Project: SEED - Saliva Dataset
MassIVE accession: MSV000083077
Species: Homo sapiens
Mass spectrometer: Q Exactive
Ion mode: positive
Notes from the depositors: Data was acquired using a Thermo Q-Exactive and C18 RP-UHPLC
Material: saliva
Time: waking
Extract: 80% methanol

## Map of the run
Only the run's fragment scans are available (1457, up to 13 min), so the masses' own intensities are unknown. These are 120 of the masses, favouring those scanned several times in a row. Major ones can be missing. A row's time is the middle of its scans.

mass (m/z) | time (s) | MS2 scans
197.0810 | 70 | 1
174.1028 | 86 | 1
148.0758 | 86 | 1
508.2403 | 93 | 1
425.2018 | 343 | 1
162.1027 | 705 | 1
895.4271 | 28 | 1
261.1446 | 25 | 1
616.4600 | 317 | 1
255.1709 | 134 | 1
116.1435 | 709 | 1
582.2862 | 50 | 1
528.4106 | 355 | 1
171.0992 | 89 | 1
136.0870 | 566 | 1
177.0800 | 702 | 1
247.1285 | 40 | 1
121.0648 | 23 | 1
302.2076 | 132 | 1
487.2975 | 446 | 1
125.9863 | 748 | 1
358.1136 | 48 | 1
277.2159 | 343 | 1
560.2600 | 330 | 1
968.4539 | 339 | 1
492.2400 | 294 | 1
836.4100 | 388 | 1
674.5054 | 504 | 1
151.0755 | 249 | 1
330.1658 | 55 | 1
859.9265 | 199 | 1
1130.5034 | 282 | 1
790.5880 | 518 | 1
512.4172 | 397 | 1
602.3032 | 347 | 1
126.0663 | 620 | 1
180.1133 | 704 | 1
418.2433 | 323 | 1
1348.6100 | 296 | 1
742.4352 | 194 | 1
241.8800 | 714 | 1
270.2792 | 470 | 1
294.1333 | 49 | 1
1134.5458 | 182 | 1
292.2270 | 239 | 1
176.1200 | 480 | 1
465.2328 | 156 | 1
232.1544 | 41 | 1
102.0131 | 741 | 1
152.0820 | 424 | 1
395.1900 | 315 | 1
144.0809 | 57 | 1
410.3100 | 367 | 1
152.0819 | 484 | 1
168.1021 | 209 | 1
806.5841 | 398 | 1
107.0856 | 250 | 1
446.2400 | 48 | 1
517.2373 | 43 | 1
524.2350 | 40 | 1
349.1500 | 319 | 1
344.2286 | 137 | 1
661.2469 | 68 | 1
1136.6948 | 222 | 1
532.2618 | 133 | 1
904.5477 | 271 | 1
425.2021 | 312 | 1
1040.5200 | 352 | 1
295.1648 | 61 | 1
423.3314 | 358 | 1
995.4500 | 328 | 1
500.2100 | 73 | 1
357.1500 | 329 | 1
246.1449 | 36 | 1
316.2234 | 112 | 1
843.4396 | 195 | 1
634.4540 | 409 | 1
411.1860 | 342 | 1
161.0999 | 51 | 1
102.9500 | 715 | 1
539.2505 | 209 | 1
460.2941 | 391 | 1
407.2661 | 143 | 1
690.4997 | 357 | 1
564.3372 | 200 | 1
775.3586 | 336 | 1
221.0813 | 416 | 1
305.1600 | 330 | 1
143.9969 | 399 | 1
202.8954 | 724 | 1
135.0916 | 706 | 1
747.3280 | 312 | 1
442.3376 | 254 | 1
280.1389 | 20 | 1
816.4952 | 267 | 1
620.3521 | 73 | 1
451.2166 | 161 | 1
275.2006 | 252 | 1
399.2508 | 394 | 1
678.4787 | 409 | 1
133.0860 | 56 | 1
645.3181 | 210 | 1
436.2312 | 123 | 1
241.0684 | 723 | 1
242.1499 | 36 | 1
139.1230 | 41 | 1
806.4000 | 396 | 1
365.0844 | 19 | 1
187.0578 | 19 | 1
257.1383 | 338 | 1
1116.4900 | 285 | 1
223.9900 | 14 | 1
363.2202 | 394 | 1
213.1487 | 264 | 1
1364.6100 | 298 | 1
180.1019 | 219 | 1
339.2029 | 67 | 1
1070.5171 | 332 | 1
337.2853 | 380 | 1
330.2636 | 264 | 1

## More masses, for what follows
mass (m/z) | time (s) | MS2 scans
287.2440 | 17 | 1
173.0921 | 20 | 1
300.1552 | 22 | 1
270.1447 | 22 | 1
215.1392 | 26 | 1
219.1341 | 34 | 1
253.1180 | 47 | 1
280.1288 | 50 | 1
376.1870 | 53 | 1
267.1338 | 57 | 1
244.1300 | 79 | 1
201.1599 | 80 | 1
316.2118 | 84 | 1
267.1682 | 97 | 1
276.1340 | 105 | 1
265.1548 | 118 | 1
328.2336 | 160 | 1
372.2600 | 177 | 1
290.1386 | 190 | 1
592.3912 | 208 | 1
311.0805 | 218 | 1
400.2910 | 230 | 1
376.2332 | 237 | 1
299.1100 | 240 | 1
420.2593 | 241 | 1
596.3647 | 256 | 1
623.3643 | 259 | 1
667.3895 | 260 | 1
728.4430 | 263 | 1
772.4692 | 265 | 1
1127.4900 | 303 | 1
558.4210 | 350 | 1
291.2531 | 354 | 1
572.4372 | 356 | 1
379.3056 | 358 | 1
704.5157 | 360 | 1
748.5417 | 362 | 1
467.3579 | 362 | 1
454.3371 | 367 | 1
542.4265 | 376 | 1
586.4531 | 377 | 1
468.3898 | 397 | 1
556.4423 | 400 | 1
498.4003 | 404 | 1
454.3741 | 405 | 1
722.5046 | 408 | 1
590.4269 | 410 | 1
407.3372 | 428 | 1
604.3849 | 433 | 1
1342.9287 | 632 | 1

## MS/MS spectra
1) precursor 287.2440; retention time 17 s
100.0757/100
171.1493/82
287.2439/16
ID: Likely N1,N12-Diacetylspermine, CC(=O)NCCCNCCCCNCCCNC(C)=O (C14H30N4O2, [M+H]+). Likely class: Carboximidic acids and derivatives.
Chance of each structure for C14H30N4O2 [M+H]+:
- N1,N12-Diacetylspermine, CC(=O)NCCCNCCCCNCCCNC(C)=O (73%)
- not listed (27%)
Fragment ions:
- 287.2439 precursor
- 171.1493 C9H19N2O+ (*CCCCNCCCNC(C)=O)
- 100.0757 C5H10NO+ (*CCCNC(C)=O)

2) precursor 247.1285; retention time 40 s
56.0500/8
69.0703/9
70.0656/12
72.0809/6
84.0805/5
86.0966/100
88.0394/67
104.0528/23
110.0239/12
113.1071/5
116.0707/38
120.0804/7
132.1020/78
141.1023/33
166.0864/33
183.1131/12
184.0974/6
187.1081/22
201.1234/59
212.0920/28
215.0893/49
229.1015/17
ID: Putatively aspartylleucine (C10H18N2O5, [M+H]+): CC(C)CC(NC(=O)C(N)CC(=O)O)C(=O)O Stereochemistry is not determined. Class: Organic acids and derivatives / Carboxylic acids and derivatives.
Fragment ions:
- 212.0920 C10H14NO4+ loss of H2O + NH3
- 201.1234 C9H17N2O3+ loss of CH2O2
- 187.1081 C8H15N2O3+ loss of C2H4O2
- 184.0974 C9H14NO3+ loss of CH5NO2
- 183.1131 C9H15N2O2+ loss of CH2O2 + H2O
- 166.0864 C9H12NO2+
- 141.1023 C7H13N2O+ loss of C3H6O4
- 132.1020 C6H14NO2+ loss of C4H5NO3
- 120.0804 C8H10N+
- 116.0707 C5H10NO2+ loss of C5H9NO3
- 113.1071 C6H13N2+ loss of C4H6O5
- 110.0239 C5H4NO2+
- 88.0394 C3H6NO2+ loss of C7H13NO3
- 86.0966 C5H12N+ loss of C5H7NO5
- 84.0805 C5H10N+ loss of C5H9NO5
- 72.0809 C4H10N+ loss of C6H9NO5
- 70.0656 C4H8N+ loss of C6H11NO5
- 69.0703 C5H9+ loss of C5H10N2O5
- 56.0500 C3H6N+ loss of C7H13NO5

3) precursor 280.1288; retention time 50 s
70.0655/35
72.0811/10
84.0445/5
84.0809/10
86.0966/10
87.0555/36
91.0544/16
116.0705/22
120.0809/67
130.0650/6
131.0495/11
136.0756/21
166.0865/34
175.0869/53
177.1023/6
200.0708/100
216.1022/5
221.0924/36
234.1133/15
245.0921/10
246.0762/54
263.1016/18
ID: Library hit: asparaginyl-phenylalanine; C13H17N3O4; [M+H]+; NC(=O)CC(N)C(=O)NC(Cc1ccccc1)C(=O)O. Belongs to Carboxylic acids and derivatives.
Fragment ions:
- 245.0921 C13H13N2O3+ loss of H2O + NH3
- 221.0924 C11H13N2O3+ (*C(N)C(=O)NC(Cc1ccccc1)C(=O)O)
- 200.0708 C12H10NO2+
- 177.1023 C10H13N2O+ loss of C3H5NO3
- 175.0869 C10H11N2O+ loss of C3H7NO3
- 166.0865 C9H12NO2+ (*NC(Cc1ccccc1)C(=O)O)
- 131.0495 C9H7O+ loss of C4H11N3O3
- 130.0650 C9H8N+ loss of C4H10N2O4
- 120.0809 C8H10N+ phenylalanine immonium
- 91.0544 C7H7+ benzyl/tropylium
- 87.0555 C3H7N2O+ loss of C10H11NO3
- 86.0966 C5H12N+ loss of C8H6N2O4
- 84.0809 C5H10N+ loss of C8H8N2O4
- 72.0811 C4H10N+
- 70.0655 C4H8N+

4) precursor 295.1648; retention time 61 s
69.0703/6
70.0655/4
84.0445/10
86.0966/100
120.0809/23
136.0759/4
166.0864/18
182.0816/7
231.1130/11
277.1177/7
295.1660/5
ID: Tentatively H-Leu-Tyr-OH, CC(C)CC(N)C(=O)NC(Cc1ccc(O)cc1)C(=O)O or a related isomer (C15H22N2O4, [M+H]+). Likely class: Carboxylic acids and derivatives.
Fragment ions:
- 295.1660 precursor
- 231.1130 C13H15N2O2+
- 182.0816 C9H12NO3+ loss of C6H11NO
- 166.0864 C9H12NO2+ loss of C6H11NO2
- 136.0759 C8H10NO+ loss of C7H13NO3
- 120.0809 C8H10N+ loss of C7H13NO4
- 86.0966 C5H12N+
- 84.0445 C4H6NO+
- 70.0655 C4H8N+
- 69.0703 C5H9+

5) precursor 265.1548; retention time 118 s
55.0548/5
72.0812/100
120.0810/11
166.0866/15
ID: Putatively Valylphenylalanine (C14H20N2O3, [M+H]+): CC(C)C(N)C(=O)NC(Cc1ccccc1)C(=O)O. (Organic acids and derivatives / Carboxylic acids and derivatives).
Fragment ions:
- 166.0866 C9H12NO2+ (*NC(Cc1ccccc1)C(=O)O)
- 120.0810 C8H10N+ phenylalanine immonium
- 72.0812 C4H10N+ valine immonium
- 55.0548 C4H7+

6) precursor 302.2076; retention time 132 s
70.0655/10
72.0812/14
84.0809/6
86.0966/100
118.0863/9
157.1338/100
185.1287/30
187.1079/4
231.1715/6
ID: Tentatively Ala-Ile-Val, CCC(C)C(NC(=O)C(C)N)C(=O)NC(C(=O)O)C(C)C or a related isomer (C14H27N3O4, [M+H]+).
Fragment ions:
- 231.1715 C11H23N2O3+ loss of C3H5NO
- 187.1079 C8H15N2O3+ loss of C6H13NO
- 185.1287 C9H17N2O2+ loss of C5H11NO2
- 157.1338 C8H17N2O+ loss of C6H11NO3
- 118.0863 C5H12NO2+ loss of C9H16N2O2
- 86.0966 C5H12N+
- 84.0809 C5H10N+
- 72.0812 C4H10N+
- 70.0655 C4H8N+

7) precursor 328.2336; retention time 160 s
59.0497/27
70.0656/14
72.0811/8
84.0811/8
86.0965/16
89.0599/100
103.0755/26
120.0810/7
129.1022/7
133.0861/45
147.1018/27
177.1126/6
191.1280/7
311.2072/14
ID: [M+NH4]+ of C14H30O7; best candidate, uncertain: COCCOCCOCCOCCOCCOCCOC. Likely class: Organooxygen compounds.
Chance of each structure for C14H30O7 [M+NH4]+:
- COCCOCCOCCOCCOCCOCCOC (57%)
- not listed (43%)
Fragment ions:
- 311.2072 C14H31O7+ loss of NH3
- 177.1126 C8H17O4+
- 147.1018 C7H15O3+
- 133.0861 C6H13O3+
- 103.0755 C5H11O2+
- 89.0599 C4H9O2+
- 59.0497 C3H7O+

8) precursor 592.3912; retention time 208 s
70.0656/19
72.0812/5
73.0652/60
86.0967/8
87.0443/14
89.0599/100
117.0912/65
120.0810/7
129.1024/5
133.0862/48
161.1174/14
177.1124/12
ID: [M+NH4]+ of C26H54O13; best candidate, uncertain: CCOCCOCCOCCOCCOCCOCCOCCOCCOCCOCCOCCOCCO. Likely class: Organooxygen compounds.
Chance of each structure for C26H54O13 [M+NH4]+:
- CCOCCOCCOCCOCCOCCOCCOCCOCCOCCOCCOCCOCCO (62%)
- not listed (38%)
Fragment ions:
- 177.1124 C8H17O4+
- 161.1174 C8H17O3+
- 133.0862 C6H13O3+
- 117.0912 C6H13O2+
- 89.0599 C4H9O2+
- 87.0443 C4H7O2+
- 73.0652 C4H9O+

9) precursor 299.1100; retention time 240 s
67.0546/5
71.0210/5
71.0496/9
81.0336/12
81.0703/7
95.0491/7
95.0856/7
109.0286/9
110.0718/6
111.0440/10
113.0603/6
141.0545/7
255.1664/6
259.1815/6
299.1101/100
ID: [M+Na]+ of C12H20O7; best candidate, uncertain: Triethyl citrate, CCOC(=O)CC(O)(CC(=O)OCC)C(=O)OCC. Another ion of the same compound would help confirm this.
Fragment ions:
- 299.1101 precursor
- 141.0545 C7H9O3+ loss of C5H11NaO4
- 113.0603 C6H9O2+ loss of C6H11NaO5
- 111.0440 C6H7O2+ loss of C6H13NaO5
- 109.0286 C6H5O2+
- 95.0856 C7H11+
- 95.0491 C6H7O+
- 81.0703 C6H9+
- 81.0336 C5H5O+
- 71.0496 C4H7O+
- 67.0546 C5H7+

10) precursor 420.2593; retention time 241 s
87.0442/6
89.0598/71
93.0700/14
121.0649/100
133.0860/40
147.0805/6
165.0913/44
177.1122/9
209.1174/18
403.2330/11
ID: Likely OCCOCCOCCOCCOCCOCCOCCOc1ccccc1 (C20H34O8, [M+NH4]+). Likely class: Phenol ethers.
Chance of each structure for C20H34O8 [M+NH4]+:
- OCCOCCOCCOCCOCCOCCOCCOc1ccccc1 (78%)
- not listed (22%)
Fragment ions:
- 403.2330 C20H35O8+ loss of NH3
- 209.1174 C12H17O3+ (*CCOCCOCCOc1ccccc1)
- 177.1122 C8H17O4+ (*CCOCCOCCOCCO)
- 165.0913 C10H13O2+ (*CCOCCOc1ccccc1)
- 147.0805 C10H11O+
- 133.0860 C6H13O3+ (*CCOCCOCCO)
- 121.0649 C8H9O+ (*CCOc1ccccc1)
- 93.0700 C7H9+
- 89.0598 C4H9O2+ (*CCOCCO)
- 87.0442 C4H7O2+

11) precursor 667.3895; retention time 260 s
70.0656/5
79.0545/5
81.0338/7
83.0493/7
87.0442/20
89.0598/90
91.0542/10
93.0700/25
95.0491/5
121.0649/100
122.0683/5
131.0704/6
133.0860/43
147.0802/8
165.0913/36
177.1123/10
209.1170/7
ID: Likely OCCOCCOCCOCCOCCOCCOCCOCCOCCOCCOCCOCCOCCOc1ccccc1 (C32H58O14, [M+H]+). Likely class: Phenol ethers.
Chance of each structure for C32H58O14 [M+H]+:
- OCCOCCOCCOCCOCCOCCOCCOCCOCCOCCOCCOCCOCCOc1ccccc1 (70%)
- not listed (30%)
Fragment ions:
- 209.1170 C12H17O3+ (*CCOCCOCCOc1ccccc1)
- 177.1123 C8H17O4+ (*CCOCCOCCOCCO)
- 165.0913 C10H13O2+ (*CCOCCOc1ccccc1)
- 147.0802 C10H11O+
- 133.0860 C6H13O3+ (*CCOCCOCCO)
- 131.0704 C6H11O3+
- 121.0649 C8H9O+ (*CCOc1ccccc1)
- 95.0491 C6H7O+ (*Oc1ccccc1)
- 93.0700 C7H9+
- 91.0542 C7H7+
- 89.0598 C4H9O2+ (*CCOCCO)
- 87.0442 C4H7O2+
- 83.0493 C5H7O+
- 81.0338 C5H5O+
- 79.0545 C6H7+ (*c1ccccc1)

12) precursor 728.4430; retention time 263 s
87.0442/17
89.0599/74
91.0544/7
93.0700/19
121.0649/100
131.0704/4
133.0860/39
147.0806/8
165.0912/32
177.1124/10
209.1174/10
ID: [M+NH4]+ of C34H62O15; best candidate, uncertain: OCCOCCOCCOCCOCCOCCOCCOCCOCCOCCOCCOCCOCCOCCOc1ccccc1. Likely class: Phenol ethers.
Chance of each structure for C34H62O15 [M+NH4]+:
- OCCOCCOCCOCCOCCOCCOCCOCCOCCOCCOCCOCCOCCOCCOc1ccccc1 (64%)
- not listed (36%)
Fragment ions:
- 209.1174 C12H17O3+
- 177.1124 C8H17O4+
- 165.0912 C10H13O2+
- 147.0806 C10H11O+
- 133.0860 C6H13O3+
- 131.0704 C6H11O3+
- 121.0649 C8H9O+
- 93.0700 C7H9+
- 91.0544 C7H7+
- 89.0599 C4H9O2+
- 87.0442 C4H7O2+

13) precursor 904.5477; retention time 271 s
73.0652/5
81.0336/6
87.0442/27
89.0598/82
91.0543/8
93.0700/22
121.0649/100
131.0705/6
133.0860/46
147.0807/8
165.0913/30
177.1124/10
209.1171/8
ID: [M+NH4]+ of C42H78O19; best candidate, uncertain: OCCOCCOCCOCCOCCOCCOCCOCCOCCOCCOCCOCCOCCOCCOCCOCCOCCOCCOc1ccccc1.
Chance of each structure for C42H78O19 [M+NH4]+:
- OCCOCCOCCOCCOCCOCCOCCOCCOCCOCCOCCOCCOCCOCCOCCOCCOCCOCCOc1ccccc1 (64%)
- not listed (36%)
Fragment ions:
- 209.1171 C12H17O3+
- 177.1124 C8H17O4+
- 165.0913 C10H13O2+
- 147.0807 C10H11O+
- 133.0860 C6H13O3+
- 131.0705 C6H11O3+
- 121.0649 C8H9O+
- 93.0700 C7H9+
- 91.0543 C7H7+
- 89.0598 C4H9O2+
- 87.0442 C4H7O2+
- 81.0336 C5H5O+
- 73.0652 C4H9O+

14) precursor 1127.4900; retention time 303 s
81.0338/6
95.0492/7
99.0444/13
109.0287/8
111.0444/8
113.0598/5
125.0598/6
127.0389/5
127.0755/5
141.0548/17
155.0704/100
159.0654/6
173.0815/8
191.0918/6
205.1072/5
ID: Tentatively Demethyl chromomycin A4, COC(C(=O)C(O)C(C)O)C1Cc2cc3cc(OC4CC(OC5CC(O)C(OC)C(C)O5)C(OC(C)=O)C(C)O4)c(C)c(O)c3c(O)c2C(=O)C1OC1CC(OC2CC(OC3CC(C)(O)C(O)C(C)O3)C(O)C(C)O2)C(O)CO1 or a related isomer (C54H78O25, [M+H]+).
Fragment ions:
- 205.1072 C9H17O5+
- 191.0918 C8H15O5+
- 173.0815 C8H13O4+
- 159.0654 C7H11O4+
- 155.0704 C8H11O3+
- 141.0548 C7H9O3+
- 127.0755 C7H11O2+
- 127.0389 C6H7O3+
- 125.0598 C7H9O2+
- 113.0598 C6H9O2+
- 111.0444 C6H7O2+
- 109.0287 C6H5O2+
- 99.0444 C5H7O2+
- 95.0492 C6H7O+
- 81.0338 C5H5O+

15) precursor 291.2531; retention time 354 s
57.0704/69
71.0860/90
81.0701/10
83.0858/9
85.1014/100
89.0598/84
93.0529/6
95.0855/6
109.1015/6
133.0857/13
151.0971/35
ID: Likely 2-[2-(2-decoxyethoxy)ethoxy]ethanol, CCCCCCCCCCOCCOCCOCCO or a close isomer (C16H34O4, [M+H]+). Likely class: Organooxygen compounds.
Fragment ions:
- 151.0971 C6H15O4+ loss of C10H20
- 109.1015 C8H13+
- 95.0855 C7H11+
- 85.1014 C6H13+
- 83.0858 C6H11+
- 81.0701 C6H9+
- 71.0860 C5H11+
- 57.0704 C4H9+

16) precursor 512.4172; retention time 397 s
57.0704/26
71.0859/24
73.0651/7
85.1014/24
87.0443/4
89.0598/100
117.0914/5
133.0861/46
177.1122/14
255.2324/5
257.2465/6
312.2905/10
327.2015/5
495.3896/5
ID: Tentatively Dodecylheptaglycol, CCCCCCCCCCCCOCCOCCOCCOCCOCCOCCOCCO or a related isomer (C26H54O8, [M+NH4]+). Likely class: Organooxygen compounds.
Fragment ions:
- 495.3896 C26H55O8+ loss of NH3
- 327.2015 C14H31O8+ loss of C12H27N
- 255.2324 C16H31O2+
- 177.1122 C8H17O4+
- 133.0861 C6H13O3+
- 117.0914 C6H13O2+
- 89.0598 C4H9O2+
- 87.0443 C4H7O2+
- 85.1014 C6H13+
- 73.0651 C4H9O+
- 71.0859 C5H11+
- 57.0704 C4H9+

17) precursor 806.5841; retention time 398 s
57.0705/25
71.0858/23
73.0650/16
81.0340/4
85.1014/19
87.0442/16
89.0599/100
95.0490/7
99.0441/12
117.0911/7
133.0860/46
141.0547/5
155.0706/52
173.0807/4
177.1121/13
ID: Tentatively CCCCCCCCCCCOCCOCCOCCOCCOCCOCCOCCOCCOCCOCCOCCOCCOCCOCCO or a related isomer (C39H80O15, [M+NH4]+). A better scan would help confirm this.
Chance of each structure for C39H80O15 [M+NH4]+:
- CCCCCCCCCCCOCCOCCOCCOCCOCCOCCOCCOCCOCCOCCOCCOCCOCCOCCO (27%)
- not listed (73%)
Fragment ions:
- 177.1121 C8H17O4+
- 173.0807 C8H13O4+
- 155.0706 C8H11O3+
- 141.0547 C7H9O3+
- 133.0860 C6H13O3+
- 117.0911 C6H13O2+
- 99.0441 C5H7O2+
- 95.0490 C6H7O+
- 89.0599 C4H9O2+
- 87.0442 C4H7O2+
- 85.1014 C6H13+
- 81.0340 C5H5O+
- 73.0650 C4H9O+
- 71.0858 C5H11+
- 57.0705 C4H9+

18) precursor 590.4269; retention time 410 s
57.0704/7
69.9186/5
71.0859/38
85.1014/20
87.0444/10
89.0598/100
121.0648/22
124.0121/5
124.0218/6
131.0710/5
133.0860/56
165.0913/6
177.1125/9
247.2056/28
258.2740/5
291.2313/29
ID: Tentatively CCCCCCCCCc1ccc(OCCOCCOCCOCCOCCOCCOCCOCCO)cc1 or a related isomer (C31H56O9, [M+NH4]+). Likely class: Phenol ethers.
Chance of each structure for C31H56O9 [M+NH4]+:
- CCCCCCCCCc1ccc(OCCOCCOCCOCCOCCOCCOCCOCCO)cc1 (42%)
- CCCCCCC(C)(C)c1ccc(OCCOCCOCCOCCOCCOCCOCCOCCO)cc1 (7%)
- CCC(C)CCC(CC)c1ccc(OCCOCCOCCOCCOCCOCCOCCOCCO)cc1 (3%)
- not listed (48%)
Fragment ions:
- 291.2313 C19H31O2+
- 247.2056 C17H27O+
- 165.0913 C10H13O2+
- 131.0710 C6H11O3+
- 121.0648 C8H9O+
- 87.0444 C4H7O2+
- 85.1014 C6H13+
- 71.0859 C5H11+
- 57.0704 C4H9+

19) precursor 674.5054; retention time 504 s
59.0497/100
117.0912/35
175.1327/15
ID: PPG (11), CC(O)COC(C)COC(C)COC(C)COC(C)COC(C)COC(C)COC(C)COC(C)COC(C)COC(C)CO; C33H68O12, [M+NH4]+. No standard was run. Likely class: Organooxygen compounds.
Chance of each structure for C33H68O12 [M+NH4]+:
- PPG (11), CC(O)COC(C)COC(C)COC(C)COC(C)COC(C)COC(C)COC(C)COC(C)COC(C)COC(C)CO (92%)
- not listed (8%)
Fragment ions:
- 175.1327 C9H19O3+
- 117.0912 C6H13O2+
- 59.0497 C3H7O+

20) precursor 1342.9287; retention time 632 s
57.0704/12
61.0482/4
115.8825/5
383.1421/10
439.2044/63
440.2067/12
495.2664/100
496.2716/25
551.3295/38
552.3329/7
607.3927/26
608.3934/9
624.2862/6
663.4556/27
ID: Likely Tris(2,4-di-tert-butylphenyl)phosphate, CC(C)(C)c1ccc(OP(=O)(Oc2ccc(C(C)(C)C)cc2C(C)(C)C)Oc2ccc(C(C)(C)C)cc2C(C)(C)C)c(C(C)(C)C)c1 (C42H63O4P, [2M+NH4]+). Likely class: Organic phosphoric acids and derivatives. Another ion of the same compound would help confirm this.
Fragment ions:
- 495.2664 C30H40O4P+
- 57.0704 C4H9+ (*C(C)(C)C)

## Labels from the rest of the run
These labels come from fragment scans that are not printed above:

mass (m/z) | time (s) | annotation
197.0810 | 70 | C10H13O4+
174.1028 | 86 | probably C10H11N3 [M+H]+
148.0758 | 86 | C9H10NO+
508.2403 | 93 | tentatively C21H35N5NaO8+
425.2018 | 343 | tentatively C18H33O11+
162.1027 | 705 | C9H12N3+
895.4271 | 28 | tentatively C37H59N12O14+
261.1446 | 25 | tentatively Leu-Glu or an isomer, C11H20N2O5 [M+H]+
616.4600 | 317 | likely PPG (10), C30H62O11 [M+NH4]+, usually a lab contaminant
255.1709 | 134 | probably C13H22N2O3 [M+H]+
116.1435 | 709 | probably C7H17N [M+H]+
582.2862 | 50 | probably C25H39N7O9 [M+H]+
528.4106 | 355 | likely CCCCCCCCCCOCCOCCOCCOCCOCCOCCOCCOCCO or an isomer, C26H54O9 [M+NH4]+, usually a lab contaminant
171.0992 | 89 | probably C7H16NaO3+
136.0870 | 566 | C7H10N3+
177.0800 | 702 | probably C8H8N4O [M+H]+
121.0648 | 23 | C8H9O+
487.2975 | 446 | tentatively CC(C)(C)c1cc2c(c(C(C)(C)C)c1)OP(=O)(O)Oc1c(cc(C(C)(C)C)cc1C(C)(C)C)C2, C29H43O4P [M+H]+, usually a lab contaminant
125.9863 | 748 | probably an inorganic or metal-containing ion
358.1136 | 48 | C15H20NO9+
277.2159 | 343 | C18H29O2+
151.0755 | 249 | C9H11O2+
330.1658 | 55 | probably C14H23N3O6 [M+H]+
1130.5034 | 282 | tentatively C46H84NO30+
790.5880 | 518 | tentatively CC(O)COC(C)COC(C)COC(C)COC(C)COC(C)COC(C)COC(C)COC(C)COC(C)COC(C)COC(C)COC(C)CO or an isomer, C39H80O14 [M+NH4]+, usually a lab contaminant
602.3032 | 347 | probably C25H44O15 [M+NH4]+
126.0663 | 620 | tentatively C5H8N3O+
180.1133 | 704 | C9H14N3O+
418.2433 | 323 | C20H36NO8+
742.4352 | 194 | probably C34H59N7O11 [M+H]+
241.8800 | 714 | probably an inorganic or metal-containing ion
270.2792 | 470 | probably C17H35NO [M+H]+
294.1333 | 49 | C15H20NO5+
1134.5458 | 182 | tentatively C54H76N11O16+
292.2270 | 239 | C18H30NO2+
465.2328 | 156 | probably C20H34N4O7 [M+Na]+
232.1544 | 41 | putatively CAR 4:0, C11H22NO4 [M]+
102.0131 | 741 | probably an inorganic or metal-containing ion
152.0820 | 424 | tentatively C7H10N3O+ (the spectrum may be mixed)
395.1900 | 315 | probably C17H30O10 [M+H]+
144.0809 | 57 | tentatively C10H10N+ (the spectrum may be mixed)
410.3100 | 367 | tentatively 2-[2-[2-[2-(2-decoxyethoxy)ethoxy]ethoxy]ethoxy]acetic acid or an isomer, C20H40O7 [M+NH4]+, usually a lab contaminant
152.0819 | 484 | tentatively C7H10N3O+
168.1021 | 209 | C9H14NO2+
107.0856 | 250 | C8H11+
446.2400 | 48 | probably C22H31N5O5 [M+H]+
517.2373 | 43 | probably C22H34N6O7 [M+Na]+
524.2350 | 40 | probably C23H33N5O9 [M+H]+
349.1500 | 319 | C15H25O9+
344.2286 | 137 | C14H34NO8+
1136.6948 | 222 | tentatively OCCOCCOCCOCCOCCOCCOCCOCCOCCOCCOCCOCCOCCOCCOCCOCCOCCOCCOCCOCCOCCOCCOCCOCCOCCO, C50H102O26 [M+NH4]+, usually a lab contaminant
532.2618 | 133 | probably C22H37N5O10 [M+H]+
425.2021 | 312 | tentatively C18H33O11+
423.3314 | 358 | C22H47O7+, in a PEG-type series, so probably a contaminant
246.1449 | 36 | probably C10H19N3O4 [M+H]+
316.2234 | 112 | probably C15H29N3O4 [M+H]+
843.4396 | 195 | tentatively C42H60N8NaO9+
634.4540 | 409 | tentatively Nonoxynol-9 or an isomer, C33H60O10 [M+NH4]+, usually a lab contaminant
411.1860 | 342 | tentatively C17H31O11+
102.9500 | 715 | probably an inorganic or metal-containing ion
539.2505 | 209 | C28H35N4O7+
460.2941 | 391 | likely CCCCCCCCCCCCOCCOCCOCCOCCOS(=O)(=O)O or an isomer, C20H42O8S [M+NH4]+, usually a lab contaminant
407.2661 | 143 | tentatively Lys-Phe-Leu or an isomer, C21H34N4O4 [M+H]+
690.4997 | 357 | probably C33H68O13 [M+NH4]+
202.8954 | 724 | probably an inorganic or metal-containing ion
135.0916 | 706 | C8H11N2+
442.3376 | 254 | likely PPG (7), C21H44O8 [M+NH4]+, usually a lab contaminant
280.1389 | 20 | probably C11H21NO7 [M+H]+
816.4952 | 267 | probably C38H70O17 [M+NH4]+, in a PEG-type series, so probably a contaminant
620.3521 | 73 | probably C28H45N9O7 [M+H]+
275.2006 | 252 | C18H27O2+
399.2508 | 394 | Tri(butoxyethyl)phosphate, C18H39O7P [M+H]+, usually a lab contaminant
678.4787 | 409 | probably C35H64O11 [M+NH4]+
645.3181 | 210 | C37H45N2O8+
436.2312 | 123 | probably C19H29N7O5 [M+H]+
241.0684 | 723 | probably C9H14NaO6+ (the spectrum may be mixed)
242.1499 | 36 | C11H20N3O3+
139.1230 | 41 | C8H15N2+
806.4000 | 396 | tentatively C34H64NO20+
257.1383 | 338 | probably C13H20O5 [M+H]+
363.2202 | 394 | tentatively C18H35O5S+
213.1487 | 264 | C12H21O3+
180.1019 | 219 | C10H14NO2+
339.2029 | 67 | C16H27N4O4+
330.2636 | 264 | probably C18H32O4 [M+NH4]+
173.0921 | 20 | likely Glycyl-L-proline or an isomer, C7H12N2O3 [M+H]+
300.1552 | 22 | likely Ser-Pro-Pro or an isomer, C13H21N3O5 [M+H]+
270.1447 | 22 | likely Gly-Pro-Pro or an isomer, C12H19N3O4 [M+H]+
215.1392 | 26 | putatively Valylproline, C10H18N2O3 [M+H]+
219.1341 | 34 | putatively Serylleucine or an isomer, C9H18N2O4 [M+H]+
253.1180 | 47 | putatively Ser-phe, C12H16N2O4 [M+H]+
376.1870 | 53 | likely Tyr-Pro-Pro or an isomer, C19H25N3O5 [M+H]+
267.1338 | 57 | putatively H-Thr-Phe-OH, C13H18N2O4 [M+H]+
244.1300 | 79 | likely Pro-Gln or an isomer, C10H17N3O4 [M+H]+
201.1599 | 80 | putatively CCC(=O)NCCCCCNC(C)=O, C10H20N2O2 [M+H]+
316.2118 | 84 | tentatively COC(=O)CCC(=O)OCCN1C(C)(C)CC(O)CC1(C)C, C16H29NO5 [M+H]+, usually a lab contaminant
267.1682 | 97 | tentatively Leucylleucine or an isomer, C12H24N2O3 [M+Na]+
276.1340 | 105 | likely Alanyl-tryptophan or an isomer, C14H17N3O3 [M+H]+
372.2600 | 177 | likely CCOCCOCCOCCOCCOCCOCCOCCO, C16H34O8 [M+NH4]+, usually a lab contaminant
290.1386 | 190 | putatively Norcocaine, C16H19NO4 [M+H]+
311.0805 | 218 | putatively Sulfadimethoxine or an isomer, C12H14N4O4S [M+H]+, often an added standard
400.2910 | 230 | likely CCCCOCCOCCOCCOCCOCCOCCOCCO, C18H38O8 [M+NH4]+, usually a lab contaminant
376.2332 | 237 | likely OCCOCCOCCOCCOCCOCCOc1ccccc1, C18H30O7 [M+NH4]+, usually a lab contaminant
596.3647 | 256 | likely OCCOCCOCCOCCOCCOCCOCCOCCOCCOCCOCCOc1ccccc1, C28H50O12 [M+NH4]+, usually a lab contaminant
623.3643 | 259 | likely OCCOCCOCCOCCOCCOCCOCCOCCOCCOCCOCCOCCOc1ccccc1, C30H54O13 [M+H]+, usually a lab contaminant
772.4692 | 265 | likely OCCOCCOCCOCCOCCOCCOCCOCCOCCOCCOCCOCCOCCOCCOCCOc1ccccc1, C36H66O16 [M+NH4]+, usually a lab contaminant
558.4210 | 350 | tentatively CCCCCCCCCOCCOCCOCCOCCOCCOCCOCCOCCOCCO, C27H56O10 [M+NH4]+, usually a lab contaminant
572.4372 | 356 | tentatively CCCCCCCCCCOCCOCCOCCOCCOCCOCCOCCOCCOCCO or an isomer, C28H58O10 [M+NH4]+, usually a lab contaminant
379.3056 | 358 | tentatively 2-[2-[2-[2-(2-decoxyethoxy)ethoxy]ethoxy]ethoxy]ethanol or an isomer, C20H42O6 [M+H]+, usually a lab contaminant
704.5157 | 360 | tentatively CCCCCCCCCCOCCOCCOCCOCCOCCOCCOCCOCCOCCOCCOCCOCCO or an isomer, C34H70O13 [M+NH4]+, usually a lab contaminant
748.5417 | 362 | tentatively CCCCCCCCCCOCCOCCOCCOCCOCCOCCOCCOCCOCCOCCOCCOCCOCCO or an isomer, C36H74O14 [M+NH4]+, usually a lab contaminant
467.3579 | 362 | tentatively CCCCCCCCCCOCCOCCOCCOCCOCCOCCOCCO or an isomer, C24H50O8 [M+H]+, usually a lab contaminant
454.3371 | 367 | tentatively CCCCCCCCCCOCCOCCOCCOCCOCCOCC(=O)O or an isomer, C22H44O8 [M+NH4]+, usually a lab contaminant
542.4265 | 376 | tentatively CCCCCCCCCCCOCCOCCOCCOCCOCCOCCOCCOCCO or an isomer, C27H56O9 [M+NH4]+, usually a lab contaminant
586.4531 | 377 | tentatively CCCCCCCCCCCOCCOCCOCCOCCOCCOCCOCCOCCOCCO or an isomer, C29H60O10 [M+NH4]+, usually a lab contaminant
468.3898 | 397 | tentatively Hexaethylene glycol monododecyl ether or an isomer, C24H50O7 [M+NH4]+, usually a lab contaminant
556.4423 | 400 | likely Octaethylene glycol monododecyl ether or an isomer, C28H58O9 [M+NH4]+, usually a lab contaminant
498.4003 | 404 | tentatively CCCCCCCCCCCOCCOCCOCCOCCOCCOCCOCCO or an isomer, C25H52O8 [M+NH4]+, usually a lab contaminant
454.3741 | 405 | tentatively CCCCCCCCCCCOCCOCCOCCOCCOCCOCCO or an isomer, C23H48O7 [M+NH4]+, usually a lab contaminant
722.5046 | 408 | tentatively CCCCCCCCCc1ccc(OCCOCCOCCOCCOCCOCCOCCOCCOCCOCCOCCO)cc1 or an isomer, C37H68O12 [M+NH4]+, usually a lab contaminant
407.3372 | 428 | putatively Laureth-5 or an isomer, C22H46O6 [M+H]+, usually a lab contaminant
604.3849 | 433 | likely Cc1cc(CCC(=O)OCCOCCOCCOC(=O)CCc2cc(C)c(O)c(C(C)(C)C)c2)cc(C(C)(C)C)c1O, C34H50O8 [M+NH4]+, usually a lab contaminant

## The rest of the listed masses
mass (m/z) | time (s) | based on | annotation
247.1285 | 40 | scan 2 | putatively aspartylleucine or an isomer, C10H18N2O5 [M+H]+
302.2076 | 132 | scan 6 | tentatively Ala-Ile-Val or an isomer, C14H27N3O4 [M+H]+
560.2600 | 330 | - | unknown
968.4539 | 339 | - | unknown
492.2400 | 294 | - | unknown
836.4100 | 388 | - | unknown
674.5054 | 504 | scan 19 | PPG (11), C33H68O12 [M+NH4]+, usually a lab contaminant
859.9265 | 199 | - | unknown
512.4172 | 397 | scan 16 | tentatively Dodecylheptaglycol or an isomer, C26H54O8 [M+NH4]+, usually a lab contaminant
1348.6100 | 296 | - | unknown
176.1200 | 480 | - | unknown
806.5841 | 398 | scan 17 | tentatively CCCCCCCCCCCOCCOCCOCCOCCOCCOCCOCCOCCOCCOCCOCCOCCOCCOCCO or an isomer, C39H80O15 [M+NH4]+, usually a lab contaminant
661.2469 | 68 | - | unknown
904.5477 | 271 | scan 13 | tentatively OCCOCCOCCOCCOCCOCCOCCOCCOCCOCCOCCOCCOCCOCCOCCOCCOCCOCCOc1ccccc1, C42H78O19 [M+NH4]+, usually a lab contaminant
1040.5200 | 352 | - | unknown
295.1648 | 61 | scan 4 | tentatively H-Leu-Tyr-OH or an isomer, C15H22N2O4 [M+H]+
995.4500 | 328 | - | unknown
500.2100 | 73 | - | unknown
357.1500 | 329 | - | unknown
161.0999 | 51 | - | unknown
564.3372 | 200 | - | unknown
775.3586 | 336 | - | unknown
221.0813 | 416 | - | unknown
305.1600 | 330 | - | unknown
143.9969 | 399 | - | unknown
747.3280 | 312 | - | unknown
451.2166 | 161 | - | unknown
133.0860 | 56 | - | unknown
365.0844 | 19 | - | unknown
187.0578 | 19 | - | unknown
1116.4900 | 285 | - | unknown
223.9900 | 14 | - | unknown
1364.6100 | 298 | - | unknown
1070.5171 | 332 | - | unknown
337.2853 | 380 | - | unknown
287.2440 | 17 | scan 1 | likely N1,N12-Diacetylspermine, C14H30N4O2 [M+H]+
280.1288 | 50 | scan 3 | putatively asparaginyl-phenylalanine, C13H17N3O4 [M+H]+
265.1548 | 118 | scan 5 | putatively Valylphenylalanine, C14H20N2O3 [M+H]+
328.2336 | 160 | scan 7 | tentatively COCCOCCOCCOCCOCCOCCOC, C14H30O7 [M+NH4]+, usually a lab contaminant
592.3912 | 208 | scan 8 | tentatively CCOCCOCCOCCOCCOCCOCCOCCOCCOCCOCCOCCOCCO, C26H54O13 [M+NH4]+, usually a lab contaminant
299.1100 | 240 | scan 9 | tentatively Triethyl citrate, C12H20O7 [M+Na]+, usually a lab contaminant
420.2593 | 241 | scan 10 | likely OCCOCCOCCOCCOCCOCCOCCOc1ccccc1, C20H34O8 [M+NH4]+, usually a lab contaminant
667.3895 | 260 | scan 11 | likely OCCOCCOCCOCCOCCOCCOCCOCCOCCOCCOCCOCCOCCOc1ccccc1, C32H58O14 [M+H]+, usually a lab contaminant
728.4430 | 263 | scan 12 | tentatively OCCOCCOCCOCCOCCOCCOCCOCCOCCOCCOCCOCCOCCOCCOc1ccccc1, C34H62O15 [M+NH4]+, usually a lab contaminant
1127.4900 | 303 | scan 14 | tentatively Demethyl chromomycin A4 or an isomer, C54H78O25 [M+H]+
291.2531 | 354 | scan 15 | likely 2-[2-(2-decoxyethoxy)ethoxy]ethanol or an isomer, C16H34O4 [M+H]+, usually a lab contaminant
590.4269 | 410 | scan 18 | tentatively CCCCCCCCCc1ccc(OCCOCCOCCOCCOCCOCCOCCOCCO)cc1 or an isomer, C31H56O9 [M+NH4]+, usually a lab contaminant
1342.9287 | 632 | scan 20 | likely Tris(2,4-di-tert-butylphenyl)phosphate, C42H63O4P [2M+NH4]+, usually a lab contaminant

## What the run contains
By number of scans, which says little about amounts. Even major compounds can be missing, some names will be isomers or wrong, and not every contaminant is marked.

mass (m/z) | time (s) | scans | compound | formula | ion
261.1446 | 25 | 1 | tentatively Leu-Glu or an isomer | C11H20N2O5 | [M+H]+
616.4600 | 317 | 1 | likely PPG (10), usually a lab contaminant | C30H62O11 | [M+NH4]+
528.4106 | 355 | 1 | likely CCCCCCCCCCOCCOCCOCCOCCOCCOCCOCCOCCO or an isomer, usually a lab contaminant | C26H54O9 | [M+NH4]+
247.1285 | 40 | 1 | putatively aspartylleucine or an isomer | C10H18N2O5 | [M+H]+
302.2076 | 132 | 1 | tentatively Ala-Ile-Val or an isomer | C14H27N3O4 | [M+H]+
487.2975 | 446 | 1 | tentatively CC(C)(C)c1cc2c(c(C(C)(C)C)c1)OP(=O)(O)Oc1c(cc(C(C)(C)C)cc1C(C)(C)C)C2, usually a lab contaminant | C29H43O4P | [M+H]+
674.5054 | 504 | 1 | PPG (11), usually a lab contaminant | C33H68O12 | [M+NH4]+
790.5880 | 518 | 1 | tentatively CC(O)COC(C)COC(C)COC(C)COC(C)COC(C)COC(C)COC(C)COC(C)COC(C)COC(C)COC(C)COC(C)CO or an isomer, usually a lab contaminant | C39H80O14 | [M+NH4]+
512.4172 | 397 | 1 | tentatively Dodecylheptaglycol or an isomer, usually a lab contaminant | C26H54O8 | [M+NH4]+
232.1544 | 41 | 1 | putatively CAR 4:0 | C11H22NO4 | [M]+
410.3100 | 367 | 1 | tentatively 2-[2-[2-[2-(2-decoxyethoxy)ethoxy]ethoxy]ethoxy]acetic acid or an isomer, usually a lab contaminant | C20H40O7 | [M+NH4]+
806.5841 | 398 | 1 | tentatively CCCCCCCCCCCOCCOCCOCCOCCOCCOCCOCCOCCOCCOCCOCCOCCOCCOCCO or an isomer, usually a lab contaminant | C39H80O15 | [M+NH4]+
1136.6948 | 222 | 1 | tentatively OCCOCCOCCOCCOCCOCCOCCOCCOCCOCCOCCOCCOCCOCCOCCOCCOCCOCCOCCOCCOCCOCCOCCOCCOCCO, usually a lab contaminant | C50H102O26 | [M+NH4]+
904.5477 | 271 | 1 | tentatively OCCOCCOCCOCCOCCOCCOCCOCCOCCOCCOCCOCCOCCOCCOCCOCCOCCOCCOc1ccccc1, usually a lab contaminant | C42H78O19 | [M+NH4]+
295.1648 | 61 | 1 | tentatively H-Leu-Tyr-OH or an isomer | C15H22N2O4 | [M+H]+
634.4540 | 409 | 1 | tentatively Nonoxynol-9 or an isomer, usually a lab contaminant | C33H60O10 | [M+NH4]+
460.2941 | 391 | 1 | likely CCCCCCCCCCCCOCCOCCOCCOCCOS(=O)(=O)O or an isomer, usually a lab contaminant | C20H42O8S | [M+NH4]+
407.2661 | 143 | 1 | tentatively Lys-Phe-Leu or an isomer | C21H34N4O4 | [M+H]+
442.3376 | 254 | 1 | likely PPG (7), usually a lab contaminant | C21H44O8 | [M+NH4]+
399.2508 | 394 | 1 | Tri(butoxyethyl)phosphate, usually a lab contaminant | C18H39O7P | [M+H]+
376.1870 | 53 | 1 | likely Tyr-Pro-Pro or an isomer | C19H25N3O5 | [M+H]+
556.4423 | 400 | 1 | likely Octaethylene glycol monododecyl ether or an isomer, usually a lab contaminant | C28H58O9 | [M+NH4]+
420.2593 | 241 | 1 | likely OCCOCCOCCOCCOCCOCCOCCOc1ccccc1, usually a lab contaminant | C20H34O8 | [M+NH4]+
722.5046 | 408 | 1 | tentatively CCCCCCCCCc1ccc(OCCOCCOCCOCCOCCOCCOCCOCCOCCOCCOCCO)cc1 or an isomer, usually a lab contaminant | C37H68O12 | [M+NH4]+
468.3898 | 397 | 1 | tentatively Hexaethylene glycol monododecyl ether or an isomer, usually a lab contaminant | C24H50O7 | [M+NH4]+
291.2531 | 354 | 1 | likely 2-[2-(2-decoxyethoxy)ethoxy]ethanol or an isomer, usually a lab contaminant | C16H34O4 | [M+H]+
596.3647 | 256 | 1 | likely OCCOCCOCCOCCOCCOCCOCCOCCOCCOCCOCCOc1ccccc1, usually a lab contaminant | C28H50O12 | [M+NH4]+
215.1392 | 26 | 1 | putatively Valylproline | C10H18N2O3 | [M+H]+
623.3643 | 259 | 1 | likely OCCOCCOCCOCCOCCOCCOCCOCCOCCOCCOCCOCCOc1ccccc1, usually a lab contaminant | C30H54O13 | [M+H]+
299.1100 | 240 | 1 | tentatively Triethyl citrate, usually a lab contaminant | C12H20O7 | [M+Na]+
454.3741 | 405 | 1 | tentatively CCCCCCCCCCCOCCOCCOCCOCCOCCOCCO or an isomer, usually a lab contaminant | C23H48O7 | [M+NH4]+
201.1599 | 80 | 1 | putatively CCC(=O)NCCCCCNC(C)=O | C10H20N2O2 | [M+H]+
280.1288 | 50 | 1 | putatively asparaginyl-phenylalanine | C13H17N3O4 | [M+H]+
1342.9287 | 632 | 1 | likely Tris(2,4-di-tert-butylphenyl)phosphate, usually a lab contaminant | C42H63O4P | [2M+NH4]+
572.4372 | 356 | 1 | tentatively CCCCCCCCCCOCCOCCOCCOCCOCCOCCOCCOCCOCCO or an isomer, usually a lab contaminant | C28H58O10 | [M+NH4]+
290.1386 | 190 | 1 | putatively Norcocaine | C16H19NO4 | [M+H]+
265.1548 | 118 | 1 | putatively Valylphenylalanine | C14H20N2O3 | [M+H]+
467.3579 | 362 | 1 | tentatively CCCCCCCCCCOCCOCCOCCOCCOCCOCCOCCO or an isomer, usually a lab contaminant | C24H50O8 | [M+H]+
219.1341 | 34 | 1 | putatively Serylleucine or an isomer | C9H18N2O4 | [M+H]+
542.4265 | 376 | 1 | tentatively CCCCCCCCCCCOCCOCCOCCOCCOCCOCCOCCOCCO or an isomer, usually a lab contaminant | C27H56O9 | [M+NH4]+
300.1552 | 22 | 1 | likely Ser-Pro-Pro or an isomer | C13H21N3O5 | [M+H]+
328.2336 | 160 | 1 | tentatively COCCOCCOCCOCCOCCOCCOC, usually a lab contaminant | C14H30O7 | [M+NH4]+
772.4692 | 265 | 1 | likely OCCOCCOCCOCCOCCOCCOCCOCCOCCOCCOCCOCCOCCOCCOCCOc1ccccc1, usually a lab contaminant | C36H66O16 | [M+NH4]+
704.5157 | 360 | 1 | tentatively CCCCCCCCCCOCCOCCOCCOCCOCCOCCOCCOCCOCCOCCOCCOCCO or an isomer, usually a lab contaminant | C34H70O13 | [M+NH4]+
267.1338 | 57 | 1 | putatively H-Thr-Phe-OH | C13H18N2O4 | [M+H]+
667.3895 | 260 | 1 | likely OCCOCCOCCOCCOCCOCCOCCOCCOCCOCCOCCOCCOCCOc1ccccc1, usually a lab contaminant | C32H58O14 | [M+H]+
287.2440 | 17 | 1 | likely N1,N12-Diacetylspermine | C14H30N4O2 | [M+H]+
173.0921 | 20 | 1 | likely Glycyl-L-proline or an isomer | C7H12N2O3 | [M+H]+
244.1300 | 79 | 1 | likely Pro-Gln or an isomer | C10H17N3O4 | [M+H]+
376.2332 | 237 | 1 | likely OCCOCCOCCOCCOCCOCCOc1ccccc1, usually a lab contaminant | C18H30O7 | [M+NH4]+
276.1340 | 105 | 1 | likely Alanyl-tryptophan or an isomer | C14H17N3O3 | [M+H]+
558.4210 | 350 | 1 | tentatively CCCCCCCCCOCCOCCOCCOCCOCCOCCOCCOCCOCCO, usually a lab contaminant | C27H56O10 | [M+NH4]+
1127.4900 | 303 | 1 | tentatively Demethyl chromomycin A4 or an isomer | C54H78O25 | [M+H]+
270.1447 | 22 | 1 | likely Gly-Pro-Pro or an isomer | C12H19N3O4 | [M+H]+
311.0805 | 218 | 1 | putatively Sulfadimethoxine or an isomer, often an added standard | C12H14N4O4S | [M+H]+
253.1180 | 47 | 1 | putatively Ser-phe | C12H16N2O4 | [M+H]+
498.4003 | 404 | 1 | tentatively CCCCCCCCCCCOCCOCCOCCOCCOCCOCCOCCO or an isomer, usually a lab contaminant | C25H52O8 | [M+NH4]+
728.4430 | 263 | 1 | tentatively OCCOCCOCCOCCOCCOCCOCCOCCOCCOCCOCCOCCOCCOCCOc1ccccc1, usually a lab contaminant | C34H62O15 | [M+NH4]+
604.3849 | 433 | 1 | likely Cc1cc(CCC(=O)OCCOCCOCCOC(=O)CCc2cc(C)c(O)c(C(C)(C)C)c2)cc(C(C)(C)C)c1O, usually a lab contaminant | C34H50O8 | [M+NH4]+
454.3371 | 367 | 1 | tentatively CCCCCCCCCCOCCOCCOCCOCCOCCOCC(=O)O or an isomer, usually a lab contaminant | C22H44O8 | [M+NH4]+
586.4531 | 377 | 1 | tentatively CCCCCCCCCCCOCCOCCOCCOCCOCCOCCOCCOCCOCCO or an isomer, usually a lab contaminant | C29H60O10 | [M+NH4]+
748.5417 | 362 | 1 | tentatively CCCCCCCCCCOCCOCCOCCOCCOCCOCCOCCOCCOCCOCCOCCOCCOCCO or an isomer, usually a lab contaminant | C36H74O14 | [M+NH4]+
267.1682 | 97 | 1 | tentatively Leucylleucine or an isomer | C12H24N2O3 | [M+Na]+
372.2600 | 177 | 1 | likely CCOCCOCCOCCOCCOCCOCCOCCO, usually a lab contaminant | C16H34O8 | [M+NH4]+
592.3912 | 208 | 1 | tentatively CCOCCOCCOCCOCCOCCOCCOCCOCCOCCOCCOCCOCCO, usually a lab contaminant | C26H54O13 | [M+NH4]+
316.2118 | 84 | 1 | tentatively COC(=O)CCC(=O)OCCN1C(C)(C)CC(O)CC1(C)C, usually a lab contaminant | C16H29NO5 | [M+H]+
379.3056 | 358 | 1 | tentatively 2-[2-[2-[2-(2-decoxyethoxy)ethoxy]ethoxy]ethoxy]ethanol or an isomer, usually a lab contaminant | C20H42O6 | [M+H]+
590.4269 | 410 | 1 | tentatively CCCCCCCCCc1ccc(OCCOCCOCCOCCOCCOCCOCCOCCO)cc1 or an isomer, usually a lab contaminant | C31H56O9 | [M+NH4]+
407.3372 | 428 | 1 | putatively Laureth-5 or an isomer, usually a lab contaminant | C22H46O6 | [M+H]+
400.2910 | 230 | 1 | likely CCCCOCCOCCOCCOCCOCCOCCOCCO, usually a lab contaminant | C18H38O8 | [M+NH4]+